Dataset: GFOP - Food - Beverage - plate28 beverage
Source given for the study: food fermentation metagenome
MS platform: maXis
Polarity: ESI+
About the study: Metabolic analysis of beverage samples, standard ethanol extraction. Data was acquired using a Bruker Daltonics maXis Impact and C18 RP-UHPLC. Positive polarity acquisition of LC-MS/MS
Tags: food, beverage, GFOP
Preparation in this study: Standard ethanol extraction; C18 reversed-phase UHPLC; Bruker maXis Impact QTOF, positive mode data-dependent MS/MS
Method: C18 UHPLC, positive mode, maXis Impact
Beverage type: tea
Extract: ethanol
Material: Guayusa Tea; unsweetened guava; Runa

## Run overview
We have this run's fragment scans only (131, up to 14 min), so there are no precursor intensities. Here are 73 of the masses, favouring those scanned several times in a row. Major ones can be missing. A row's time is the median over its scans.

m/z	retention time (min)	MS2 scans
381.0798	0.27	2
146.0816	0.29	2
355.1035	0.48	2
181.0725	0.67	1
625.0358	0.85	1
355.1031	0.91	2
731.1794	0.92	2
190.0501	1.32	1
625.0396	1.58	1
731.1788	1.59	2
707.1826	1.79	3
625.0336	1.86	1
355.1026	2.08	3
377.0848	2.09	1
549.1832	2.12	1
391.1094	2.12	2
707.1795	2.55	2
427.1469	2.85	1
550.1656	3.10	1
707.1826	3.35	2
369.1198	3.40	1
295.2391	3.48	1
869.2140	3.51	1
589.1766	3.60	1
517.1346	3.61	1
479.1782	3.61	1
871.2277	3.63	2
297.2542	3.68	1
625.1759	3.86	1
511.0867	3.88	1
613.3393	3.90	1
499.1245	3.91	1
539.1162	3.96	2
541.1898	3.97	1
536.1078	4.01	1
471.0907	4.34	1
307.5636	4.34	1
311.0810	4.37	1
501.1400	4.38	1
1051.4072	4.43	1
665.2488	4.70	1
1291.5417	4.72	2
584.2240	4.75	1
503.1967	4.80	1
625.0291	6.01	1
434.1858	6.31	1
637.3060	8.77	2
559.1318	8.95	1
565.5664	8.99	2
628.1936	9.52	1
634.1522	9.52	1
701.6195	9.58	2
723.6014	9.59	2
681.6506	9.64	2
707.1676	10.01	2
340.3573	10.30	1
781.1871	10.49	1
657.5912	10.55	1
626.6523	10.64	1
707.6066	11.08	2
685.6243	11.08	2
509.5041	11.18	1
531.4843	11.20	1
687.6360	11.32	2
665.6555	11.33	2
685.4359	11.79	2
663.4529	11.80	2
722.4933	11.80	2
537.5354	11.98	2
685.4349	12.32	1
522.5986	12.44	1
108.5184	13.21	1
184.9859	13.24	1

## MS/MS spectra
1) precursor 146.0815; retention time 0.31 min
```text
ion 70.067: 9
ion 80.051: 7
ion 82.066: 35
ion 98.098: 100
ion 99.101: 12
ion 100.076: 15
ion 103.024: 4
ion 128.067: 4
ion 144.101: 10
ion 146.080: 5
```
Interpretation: Likely formula C6H11NO3 ([M+H]+, ion C6H12NO3+).

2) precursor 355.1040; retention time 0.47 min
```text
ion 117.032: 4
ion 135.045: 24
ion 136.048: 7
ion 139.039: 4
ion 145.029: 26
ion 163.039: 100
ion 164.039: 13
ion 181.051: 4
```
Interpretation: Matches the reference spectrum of Chlorogenic Acid. Formula C16H18O9, ion [M+H]+, structure OC1(C(=O)O)CC(O)C(O)C(OC(=O)C=Cc2ccc(O)c(O)c2)C1. The spectrum does not separate it from Cryptochlorogenic acid (O=C(C=Cc1ccc(O)c(O)c1)OC1C(O)CC(O)(C(=O)O)CC1O).
Peak assignments:
- 163.039: C9H7O3+
- 145.029: C9H5O2+
- 135.045: C8H7O2+

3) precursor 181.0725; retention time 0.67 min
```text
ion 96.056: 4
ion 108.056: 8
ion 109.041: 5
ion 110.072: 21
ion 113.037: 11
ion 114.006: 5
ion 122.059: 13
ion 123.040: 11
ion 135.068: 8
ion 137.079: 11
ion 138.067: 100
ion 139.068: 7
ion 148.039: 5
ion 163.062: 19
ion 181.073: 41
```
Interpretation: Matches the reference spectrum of Theobromine. Formula C7H8N4O2, ion [M+H]+, structure Cn1cnc2c1c(=O)[nH]c(=O)n2C. (Imidazopyrimidines).
Peak assignments:
- 181.073: precursor
- 163.062: C7H7N4O+ (H2O lost)
- 138.067: C6H8N3O+ (HNCO lost)
- 135.068: C6H7N4+ (CH2O2 lost)
- 122.059: C5H6N4+•
- 110.072: C5H8N3+ (C2HNO2 lost)
- 108.056: C5H6N3+ (C2H3NO2 lost)
- 96.056: C4H6N3+ (C3H3NO2 lost)

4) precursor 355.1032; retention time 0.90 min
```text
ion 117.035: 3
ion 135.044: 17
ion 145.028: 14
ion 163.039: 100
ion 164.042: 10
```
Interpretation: [M+H]+ of Chlorogenic Acid (C16H18O9); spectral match. O=C(O)C1(O)CC(O)C(O)C(OC(=O)C=Cc2ccc(O)c(O)c2)C1 The isomer Cryptochlorogenic acid (O=C(C=Cc1ccc(O)c(O)c1)OC1C(O)CC(O)(C(=O)O)CC1O) fits about as well.
Peak assignments:
- 163.039: C9H7O3+
- 145.028: C9H5O2+
- 135.044: C8H7O2+
- 117.035: C8H5O+

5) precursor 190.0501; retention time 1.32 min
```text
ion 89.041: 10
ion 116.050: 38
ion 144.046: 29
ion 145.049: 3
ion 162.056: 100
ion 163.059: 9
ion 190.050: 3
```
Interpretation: [M+H]+ of C10H7NO3, probably Kynurenic acid, O=C(O)c1cc(=O)c2ccccc2[nH]1.
Peak assignments:
- 190.050: precursor
- 162.056: C9H8NO2+ (CO lost)
- 144.046: C9H6NO+ (CH2O2 lost)
- 116.050: C8H6N+ (C2H2O3 lost)
Candidates for C10H7NO3 [M+H]+, with the chance of each:
- Kynurenic acid, O=C(O)c1cc(=O)c2ccccc2[nH]1, p=79%
- 8-hydroxy-2-quinolinecarboxylic acid, O=C(O)c1ccc2cccc(O)c2n1, p=5%
- something else, p=16%

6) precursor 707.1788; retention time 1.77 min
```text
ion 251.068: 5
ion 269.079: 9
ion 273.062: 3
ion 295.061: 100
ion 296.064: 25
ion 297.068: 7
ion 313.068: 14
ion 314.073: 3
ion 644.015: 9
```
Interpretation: Tentatively O=C(OC1CC(O)(C(=O)O)CC(O)C1O)C1=Cc2cc(O)c(O)cc2C(c2ccc(O)c(O)c2)C1C(=O)OC1CC(O)(C(=O)O)CC(O)C1O or a related isomer (C32H34O18, [M+H]+).
Peak assignments:
- 295.061: C17H11O5+
Candidates for C32H34O18 [M+H]+, with the chance of each:
- O=C(OC1CC(O)(C(=O)O)CC(O)C1O)C1=Cc2cc(O)c(O)cc2C(c2ccc(O)c(O)c2)C1C(=O)OC1CC(O)(C(=O)O)CC(O)C1O, p=38%
- O=C(C=Cc1cc(O)c2c(c1)C(c1ccc(O)c(O)c1)C(C(=O)OC1CC(O)(C(=O)O)CC(O)C1O)O2)OC1CC(O)(C(=O)O)CC(O)C1O, p=4%
- O=C(C=Cc1ccc(O)c2c1C(C(=O)OC1CC(O)(C(=O)O)CC(O)C1O)C(c1ccc(O)c(O)c1)O2)OC1CC(O)(C(=O)O)CC(O)C1O, p=4%
- O=C(C=Cc1cc(O)c2c(c1)C(C(=O)OC1CC(O)(C(=O)O)CC(O)C1O)C(c1ccc(O)c(O)c1)O2)OC1CC(O)(C(=O)O)CC(O)C1O, p=3%
- something else, p=51%

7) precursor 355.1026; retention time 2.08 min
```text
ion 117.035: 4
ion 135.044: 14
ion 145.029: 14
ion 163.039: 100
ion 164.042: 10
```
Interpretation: [M+H]+ of Chlorogenic Acid (C16H18O9); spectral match. O=C(C=Cc1ccc(O)c(O)c1)OC1CC(O)(C(=O)O)CC(O)C1O Could also be Cryptochlorogenic acid (O=C(C=Cc1ccc(O)c(O)c1)OC1C(O)CC(O)(C(=O)O)CC1O).
Peak assignments:
- 163.039: C9H7O3+
- 145.029: C9H5O2+
- 135.044: C8H7O2+
- 117.035: C8H5O+

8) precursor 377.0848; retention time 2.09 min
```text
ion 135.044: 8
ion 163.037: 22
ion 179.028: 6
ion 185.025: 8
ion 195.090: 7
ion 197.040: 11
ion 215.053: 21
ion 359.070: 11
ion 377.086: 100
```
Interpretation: Comes out with scan 7, and the two masses fit one molecule, C16H18O9, as [M+H]+ there and [M+Na]+ here. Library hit: Chlorogenic Acid; C16H18O9; [M+Na]+; O=C(C=Cc1ccc(O)c(O)c1)OC1CC(O)(C(=O)O)CC(O)C1O. No standard was run, so an isomer is possible.
Peak assignments:
- 377.086: precursor
- 215.053: C7H12NaO6+
- 163.037: C7H8NaO3+

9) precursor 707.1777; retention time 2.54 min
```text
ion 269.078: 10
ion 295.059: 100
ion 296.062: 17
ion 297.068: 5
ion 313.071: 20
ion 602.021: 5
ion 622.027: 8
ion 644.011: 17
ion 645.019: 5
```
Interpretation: Tentatively O=C(OC1CC(O)(C(=O)O)CC(O)C1O)C1=Cc2cc(O)c(O)cc2C(c2ccc(O)c(O)c2)C1C(=O)OC1CC(O)(C(=O)O)CC(O)C1O or a related isomer (C32H34O18, [M+H]+). Class: Aryltetralin lignans.
Peak assignments:
- 313.071: C17H13O6+
- 295.059: C17H11O5+
Candidates for C32H34O18 [M+H]+, with the chance of each:
- O=C(OC1CC(O)(C(=O)O)CC(O)C1O)C1=Cc2cc(O)c(O)cc2C(c2ccc(O)c(O)c2)C1C(=O)OC1CC(O)(C(=O)O)CC(O)C1O, p=31%
- O=C(C=Cc1cc(O)c2c(c1)C(c1ccc(O)c(O)c1)C(C(=O)OC1CC(O)(C(=O)O)CC(O)C1O)O2)OC1CC(O)(C(=O)O)CC(O)C1O, p=4%
- O=C(C=Cc1ccc(O)c2c1C(C(=O)OC1CC(O)(C(=O)O)CC(O)C1O)C(c1ccc(O)c(O)c1)O2)OC1CC(O)(C(=O)O)CC(O)C1O, p=4%
- O=C(C=Cc1cc(O)c2c(c1)C(C(=O)OC1CC(O)(C(=O)O)CC(O)C1O)C(c1ccc(O)c(O)c1)O2)OC1CC(O)(C(=O)O)CC(O)C1O, p=3%
- something else, p=58%

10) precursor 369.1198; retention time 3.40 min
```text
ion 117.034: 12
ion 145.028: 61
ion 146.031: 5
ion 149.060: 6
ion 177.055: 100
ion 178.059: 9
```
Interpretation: 4-Feruloylquinic acid, C17H20O9, [M+H]+, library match (level 2). SMILES COc1cc(C=CC(=O)OC2C(O)CC(O)(C(=O)O)CC2O)ccc1O Could also be 3-O-Feruloylquinic acid (COc1cc(C=CC(=O)OC2CC(O)(C(=O)O)CC(O)C2O)ccc1O).
Peak assignments:
- 177.055: C10H9O3+
- 149.060: C9H9O2+
- 145.028: C9H5O2+
- 117.034: C8H5O+

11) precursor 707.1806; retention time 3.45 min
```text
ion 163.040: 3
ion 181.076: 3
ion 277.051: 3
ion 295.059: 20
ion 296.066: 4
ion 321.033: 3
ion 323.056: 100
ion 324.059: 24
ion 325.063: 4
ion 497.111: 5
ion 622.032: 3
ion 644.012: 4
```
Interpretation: Likely formula C32H34O18 ([M+H]+, ion C32H35O18+).
Peak assignments:
- 497.111: C25H21O11+
- 323.056: C18H11O6+
Candidates for C32H34O18 [M+H]+, with the chance of each:
- O=C(C=Cc1cc(O)c2c(c1)C(C(=O)OC1CC(O)(C(=O)O)CC(O)C1O)C(c1ccc(O)c(O)c1)O2)OC1CC(O)(C(=O)O)CC(O)C1O, p=15%
- O=C(OC1CC(O)(C(=O)O)CC(O)C1O)C1=Cc2cc(O)c(O)cc2C(c2ccc(O)c(O)c2)C1C(=O)OC1CC(O)(C(=O)O)CC(O)C1O, p=14%
- O=C(C=Cc1cc(O)c(O)c(-c2cc(C=CC(=O)OC3CC(O)(C(=O)O)CC(O)C3O)cc(O)c2O)c1)OC1CC(O)(C(=O)O)CC(O)C1O, p=9%
- O=C(C=Cc1ccc(O)c2c1C(C(=O)OC1CC(O)(C(=O)O)CC(O)C1O)C(c1ccc(O)c(O)c1)O2)OC1CC(O)(C(=O)O)CC(O)C1O, p=7%
- O=C(C=Cc1cc(O)c(O)cc1-c1cc(O)c(O)cc1C=CC(=O)OC1CC(O)(C(=O)O)CC(O)C1O)OC1CC(O)(C(=O)O)CC(O)C1O, p=7%
- something else, p=48%

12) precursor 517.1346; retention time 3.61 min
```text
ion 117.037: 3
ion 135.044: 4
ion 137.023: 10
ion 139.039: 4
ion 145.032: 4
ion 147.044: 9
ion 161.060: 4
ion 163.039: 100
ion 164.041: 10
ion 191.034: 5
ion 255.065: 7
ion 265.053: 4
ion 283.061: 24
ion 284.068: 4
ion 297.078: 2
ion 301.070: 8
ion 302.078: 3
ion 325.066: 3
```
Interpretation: Tentatively Isochlorogenic acid A, O=C(C=Cc1ccc(O)c(O)c1)OC1CC(O)(C(=O)O)CC(OC(=O)C=Cc2ccc(O)c(O)c2)C1O or a related isomer (C25H24O12, [M+H]+).
Peak assignments:
- 301.070: C16H13O6+
- 283.061: C16H11O5+
- 255.065: C15H11O4+
- 191.034: C10H7O4+
- 163.039: C9H7O3+
- 161.060: C10H9O2+
- 147.044: C9H7O2+
- 139.039: C7H7O3+
- 135.044: C8H7O2+
Candidates for C25H24O12 [M+H]+, with the chance of each:
- Isochlorogenic acid A, O=C(C=Cc1ccc(O)c(O)c1)OC1CC(O)(C(=O)O)CC(OC(=O)C=Cc2ccc(O)c(O)c2)C1O, p=12%
- O=C(O)C1(O)CC(O)C(O)(C(=O)C=Cc2ccc(O)c(O)c2)C(O)(C(=O)C=Cc2ccc(O)c(O)c2)C1, p=12%
- Cynarin, O=C(C=Cc1ccc(O)c(O)c1)OC1CC(OC(=O)C=Cc2ccc(O)c(O)c2)(C(=O)O)CC(O)C1O, p=7%
- 3,4-di-O-caffeoylquinic acid, O=C(C=Cc1ccc(O)c(O)c1)OC1CC(O)(C(=O)O)CC(O)C1OC(=O)C=Cc1ccc(O)c(O)c1, p=7%
- O=C(C=Cc1ccc(O)c(O)c1)C1C(O)C(O)(C(=O)C=Cc2ccc(O)c(O)c2)C(O)CC1(O)C(=O)O, p=6%
- something else, p=56%

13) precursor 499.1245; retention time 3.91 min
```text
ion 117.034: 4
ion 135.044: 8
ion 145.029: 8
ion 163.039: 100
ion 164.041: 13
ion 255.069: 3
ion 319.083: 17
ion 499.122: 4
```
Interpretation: C25H24O12, seen as [M+H-H2O]+. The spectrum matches Isochlorogenic acid A, O=C(C=Cc1ccc(O)c(O)c1)OC1CC(O)(C(=O)O)CC(OC(=O)C=Cc2ccc(O)c(O)c2)C1O (MSI level 2). Could also be Cynarin (O=C(C=Cc1ccc(O)c(O)c1)OC1CC(OC(=O)C=Cc2ccc(O)c(O)c2)(C(=O)O)CC(O)C1O).
Peak assignments:
- 499.122: precursor
- 319.083: C16H15O7+
- 163.039: C9H7O3+
- 145.029: C9H5O2+
- 135.044: C8H7O2+
- 117.034: C8H5O+

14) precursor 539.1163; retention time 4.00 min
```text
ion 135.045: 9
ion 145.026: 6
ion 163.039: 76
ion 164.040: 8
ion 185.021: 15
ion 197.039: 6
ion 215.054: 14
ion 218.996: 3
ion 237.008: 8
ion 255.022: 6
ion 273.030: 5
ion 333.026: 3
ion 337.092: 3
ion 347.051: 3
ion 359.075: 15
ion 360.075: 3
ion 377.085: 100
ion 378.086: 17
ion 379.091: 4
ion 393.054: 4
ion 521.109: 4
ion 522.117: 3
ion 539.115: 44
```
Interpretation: [M+Na]+ of C25H24O12: Isochlorogenic acid A, O=C(C=Cc1ccc(O)c(O)c1)OC1CC(O)(C(=O)O)CC(OC(=O)C=Cc2ccc(O)c(O)c2)C1O, or an isomer much like it.
Peak assignments:
- 539.115: precursor
- 521.109: C25H22NaO11+ (H2O lost)
- 377.085: C16H18NaO9+
- 359.075: C16H16NaO8+
- 215.054: C7H12NaO6+
- 185.021: C9H6NaO3+
- 163.039: C9H7O3+
- 145.026: C7H6NaO2+
- 135.045: C8H7O2+
Candidates for C25H24O12 [M+Na]+, with the chance of each:
- Isochlorogenic acid A, O=C(C=Cc1ccc(O)c(O)c1)OC1CC(O)(C(=O)O)CC(OC(=O)C=Cc2ccc(O)c(O)c2)C1O, p=28%
- O=C(C=Cc1ccc(O)c(O)c1)OC1CC(OC(=O)C=Cc2ccc(O)c(O)c2)C(O)C(O)(C(=O)O)C1, p=12%
- 1,4-Dicaffeoylquinic acid, O=C(C=Cc1ccc(O)c(O)c1)OC1C(O)CC(OC(=O)C=Cc2ccc(O)c(O)c2)(C(=O)O)CC1O, p=9%
- O=C(C=Cc1ccc(O)c(O)c1)OC1CCC(OC(=O)C=Cc2ccc(O)c(O)c2)(C(=O)O)C(O)C1O, p=6%
- O=C(C=Cc1ccc(O)c(O)c1)OC1CC(O)(C(=O)O)CC(O)C1OC(=O)C=Cc1cccc(O)c1O, p=5%
- something else, p=40%

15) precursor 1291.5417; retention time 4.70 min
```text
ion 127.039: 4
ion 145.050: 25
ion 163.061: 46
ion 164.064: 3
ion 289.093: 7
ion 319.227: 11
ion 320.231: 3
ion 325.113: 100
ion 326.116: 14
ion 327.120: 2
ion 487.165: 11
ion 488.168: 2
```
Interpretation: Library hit: Rebaudioside m; C56H90O33; [M+H]+; C(O)C1OC(OC(=O)C2(C)CCCC3(C)C4CCC5(OC6OC(CO)C(O)C(OC7OC(CO)C(O)C(O)C7O)C6OC6OC(CO)C(O)C(O)C6O)CC4(CCC23)CC5=C)C(OC2OC(CO)C(O)C(O)C2O)C(OC2OC(CO)C(O)C(O)C2O)C1O. No standard was run, so an isomer is possible.

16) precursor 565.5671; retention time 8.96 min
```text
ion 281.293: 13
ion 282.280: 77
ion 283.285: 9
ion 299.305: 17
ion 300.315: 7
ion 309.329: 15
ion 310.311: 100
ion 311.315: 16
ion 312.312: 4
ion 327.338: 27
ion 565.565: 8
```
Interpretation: Tentatively N-[2-(hexadecanoylamino)ethyl]octadecanamide, CCCCCCCCCCCCCCCCCC(=O)NCCNC(=O)CCCCCCCCCCCCCCC or a related isomer (C36H72N2O2, [M+H]+). Class: Fatty Acyls.
Peak assignments:
- 565.565: precursor
- 327.338: C20H43N2O+
- 310.311: C20H40NO+
- 309.329: C20H41N2+
- 299.305: C18H39N2O+
- 282.280: C18H36NO+

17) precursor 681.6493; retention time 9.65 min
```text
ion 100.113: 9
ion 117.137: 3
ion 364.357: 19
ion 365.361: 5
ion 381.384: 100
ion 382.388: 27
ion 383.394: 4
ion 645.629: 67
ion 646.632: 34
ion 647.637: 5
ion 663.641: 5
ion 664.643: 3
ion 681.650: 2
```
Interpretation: Tentatively CCCCCCC(O)CCCCCCCCCCC(=O)NCCCCCCNC(=O)CCCCCCCCCCC(O)CCCCCC or a related isomer (C42H84N2O4, [M+H]+). Class: Fatty Acyls.
Peak assignments:
- 681.650: precursor
- 663.641: C42H83N2O3+ (H2O lost)
- 645.629: C42H81N2O2+ (2 H2O lost)
- 381.384: C24H49N2O+
- 364.357: C24H46NO+
- 100.113: C6H14N+

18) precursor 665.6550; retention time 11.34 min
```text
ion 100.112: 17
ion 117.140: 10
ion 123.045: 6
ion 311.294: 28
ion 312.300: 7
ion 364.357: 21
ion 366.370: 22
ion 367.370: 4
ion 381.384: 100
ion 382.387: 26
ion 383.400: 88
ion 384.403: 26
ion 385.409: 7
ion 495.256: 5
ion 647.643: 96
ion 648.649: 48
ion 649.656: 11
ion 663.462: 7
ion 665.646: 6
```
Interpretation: Likely formula C42H84N2O3 ([M+H]+, ion C42H85N2O3+). Class: Fatty Acyls.
Peak assignments:
- 647.643: C42H83N2O2+ (H2O lost)
- 383.400: C24H51N2O+
- 381.384: C24H49N2O+
- 367.370: C23H47N2O+
- 364.357: C24H46NO+
- 311.294: C20H39O2+
- 123.045: C7H7O2+
- 117.140: C6H17N2+
- 100.112: C6H14N+
Candidates for C42H84N2O3 [M+H]+, with the chance of each:
- CCCCCCCCCCCCCCCCCC(=O)NCCCCCCNC(=O)CCCCCCCCCCC(O)CCCCCC (in silico), p=19%
- something else, p=81%

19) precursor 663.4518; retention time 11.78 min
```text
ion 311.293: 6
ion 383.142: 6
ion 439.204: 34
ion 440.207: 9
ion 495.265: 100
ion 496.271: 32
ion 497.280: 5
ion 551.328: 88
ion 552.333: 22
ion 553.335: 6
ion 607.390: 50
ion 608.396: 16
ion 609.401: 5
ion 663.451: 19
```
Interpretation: C42H63O4P, seen as [M+H]+. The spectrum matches Tris(2,4-di-tert-butylphenyl)phosphate, CC(C)(C)c1ccc(OP(=O)(Oc2ccc(C(C)(C)C)cc2C(C)(C)C)Oc2ccc(C(C)(C)C)cc2C(C)(C)C)c(C(C)(C)C)c1 (MSI level 2).
Peak assignments:
- 663.451: precursor
- 607.390: C38H56O4P+ (C4H8 lost)
- 551.328: C34H48O4P+
- 495.265: C30H40O4P+
- 439.204: C26H32O4P+
- 383.142: C22H24O4P+

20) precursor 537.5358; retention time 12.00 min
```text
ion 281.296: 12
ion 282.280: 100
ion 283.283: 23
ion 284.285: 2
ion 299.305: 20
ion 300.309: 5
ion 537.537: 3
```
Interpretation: Tentatively N-[2-(hexadecanoylamino)ethyl]hexadecanamide, CCCCCCCCCCCCCCCC(=O)NCCNC(=O)CCCCCCCCCCCCCCC or a related isomer (C34H68N2O2, [M+H]+). Class: Fatty Acyls.
Peak assignments:
- 537.537: precursor
- 299.305: C18H39N2O+
- 282.280: C18H36NO+
- 281.296: C18H37N2+

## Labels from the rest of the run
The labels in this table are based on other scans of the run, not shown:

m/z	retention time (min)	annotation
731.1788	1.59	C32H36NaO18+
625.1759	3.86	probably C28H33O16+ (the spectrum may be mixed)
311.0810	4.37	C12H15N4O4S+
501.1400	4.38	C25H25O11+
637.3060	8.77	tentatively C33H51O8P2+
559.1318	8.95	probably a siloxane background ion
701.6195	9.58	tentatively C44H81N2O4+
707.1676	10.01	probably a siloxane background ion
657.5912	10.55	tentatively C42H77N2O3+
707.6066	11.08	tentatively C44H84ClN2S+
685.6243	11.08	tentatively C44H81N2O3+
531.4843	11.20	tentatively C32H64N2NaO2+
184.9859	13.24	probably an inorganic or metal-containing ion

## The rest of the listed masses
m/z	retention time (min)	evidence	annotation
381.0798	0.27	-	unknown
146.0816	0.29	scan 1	probably C6H11NO3 [M+H]+
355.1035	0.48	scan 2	putatively Chlorogenic Acid or an isomer, C16H18O9 [M+H]+
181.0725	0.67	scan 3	putatively Theobromine, C7H8N4O2 [M+H]+
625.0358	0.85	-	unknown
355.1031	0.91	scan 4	putatively Chlorogenic Acid or an isomer, C16H18O9 [M+H]+
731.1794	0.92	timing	probably [2M+Na]+ of the molecule that gives 355.1031 (putatively Chlorogenic Acid or an isomer)
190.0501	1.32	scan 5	likely Kynurenic acid, C10H7NO3 [M+H]+
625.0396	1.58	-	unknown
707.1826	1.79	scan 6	tentatively O=C(OC1CC(O)(C(=O)O)CC(O)C1O)C1=Cc2cc(O)c(O)cc2C(c2ccc(O)c(O)c2)C1C(=O)OC1CC(O)(C(=O)O)CC(O)C1O or an isomer, C32H34O18 [M+H]+
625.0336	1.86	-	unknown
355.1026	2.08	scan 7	putatively Chlorogenic Acid or an isomer, C16H18O9 [M+H]+
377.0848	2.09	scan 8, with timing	probably [M+Na]+ of the molecule that gives 355.1026 (putatively Chlorogenic Acid or an isomer)
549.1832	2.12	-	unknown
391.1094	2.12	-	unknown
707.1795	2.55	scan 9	tentatively O=C(OC1CC(O)(C(=O)O)CC(O)C1O)C1=Cc2cc(O)c(O)cc2C(c2ccc(O)c(O)c2)C1C(=O)OC1CC(O)(C(=O)O)CC(O)C1O or an isomer, C32H34O18 [M+H]+
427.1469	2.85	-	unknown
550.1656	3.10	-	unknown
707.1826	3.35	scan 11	probably C32H34O18 [M+H]+
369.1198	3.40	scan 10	putatively 4-Feruloylquinic acid or an isomer, C17H20O9 [M+H]+
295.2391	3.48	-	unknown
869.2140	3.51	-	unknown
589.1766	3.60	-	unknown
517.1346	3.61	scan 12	tentatively Isochlorogenic acid A or an isomer, C25H24O12 [M+H]+
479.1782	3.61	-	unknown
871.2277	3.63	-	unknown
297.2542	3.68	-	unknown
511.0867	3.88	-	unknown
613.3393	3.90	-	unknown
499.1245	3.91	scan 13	putatively Isochlorogenic acid A or an isomer, C25H24O12 [M+H-H2O]+
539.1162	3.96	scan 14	Isochlorogenic acid A or an isomer, C25H24O12 [M+Na]+
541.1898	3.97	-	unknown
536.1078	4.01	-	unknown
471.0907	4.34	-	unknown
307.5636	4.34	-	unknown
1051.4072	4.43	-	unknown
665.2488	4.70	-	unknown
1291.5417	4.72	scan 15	putatively Rebaudioside m or an isomer, C56H90O33 [M+H]+
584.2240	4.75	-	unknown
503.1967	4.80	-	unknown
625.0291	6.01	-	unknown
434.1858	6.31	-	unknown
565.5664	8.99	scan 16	tentatively N-[2-(hexadecanoylamino)ethyl]octadecanamide or an isomer, C36H72N2O2 [M+H]+, usually a lab contaminant
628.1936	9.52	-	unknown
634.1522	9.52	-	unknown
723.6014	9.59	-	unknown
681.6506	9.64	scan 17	tentatively CCCCCCC(O)CCCCCCCCCCC(=O)NCCCCCCNC(=O)CCCCCCCCCCC(O)CCCCCC or an isomer, C42H84N2O4 [M+H]+, usually a lab contaminant
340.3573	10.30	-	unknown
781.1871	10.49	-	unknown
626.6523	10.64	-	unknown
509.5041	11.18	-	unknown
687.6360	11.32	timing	probably [M+Na]+ of the molecule that gives 665.6555 (C42H84N2O3)
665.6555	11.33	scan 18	probably C42H84N2O3 [M+H]+
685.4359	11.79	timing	probably [M+Na]+ of the molecule that gives 663.4529 (putatively Tris(2,4-di-tert-butylphenyl)phosphate), usually a lab contaminant
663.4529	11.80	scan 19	putatively Tris(2,4-di-tert-butylphenyl)phosphate, C42H63O4P [M+H]+, usually a lab contaminant
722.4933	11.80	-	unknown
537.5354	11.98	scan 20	tentatively N-[2-(hexadecanoylamino)ethyl]hexadecanamide or an isomer, C34H68N2O2 [M+H]+, usually a lab contaminant
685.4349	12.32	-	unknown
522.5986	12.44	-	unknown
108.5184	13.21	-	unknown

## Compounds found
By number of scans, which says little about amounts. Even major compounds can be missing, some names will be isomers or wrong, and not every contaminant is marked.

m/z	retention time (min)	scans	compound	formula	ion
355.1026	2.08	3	putatively Chlorogenic Acid or an isomer	C16H18O9	[M+H]+
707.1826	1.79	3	tentatively O=C(OC1CC(O)(C(=O)O)CC(O)C1O)C1=Cc2cc(O)c(O)cc2C(c2ccc(O)c(O)c2)C1C(=O)OC1CC(O)(C(=O)O)CC(O)C1O or an isomer	C32H34O18	[M+H]+
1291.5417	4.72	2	putatively Rebaudioside m or an isomer	C56H90O33	[M+H]+
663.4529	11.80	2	putatively Tris(2,4-di-tert-butylphenyl)phosphate, usually a lab contaminant	C42H63O4P	[M+H]+
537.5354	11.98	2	tentatively N-[2-(hexadecanoylamino)ethyl]hexadecanamide or an isomer, usually a lab contaminant	C34H68N2O2	[M+H]+
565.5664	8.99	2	tentatively N-[2-(hexadecanoylamino)ethyl]octadecanamide or an isomer, usually a lab contaminant	C36H72N2O2	[M+H]+
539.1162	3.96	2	Isochlorogenic acid A or an isomer	C25H24O12	[M+Na]+
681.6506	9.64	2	tentatively CCCCCCC(O)CCCCCCCCCCC(=O)NCCCCCCNC(=O)CCCCCCCCCCC(O)CCCCCC or an isomer, usually a lab contaminant	C42H84N2O4	[M+H]+
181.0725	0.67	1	putatively Theobromine	C7H8N4O2	[M+H]+
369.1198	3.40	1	putatively 4-Feruloylquinic acid or an isomer	C17H20O9	[M+H]+
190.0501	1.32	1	likely Kynurenic acid	C10H7NO3	[M+H]+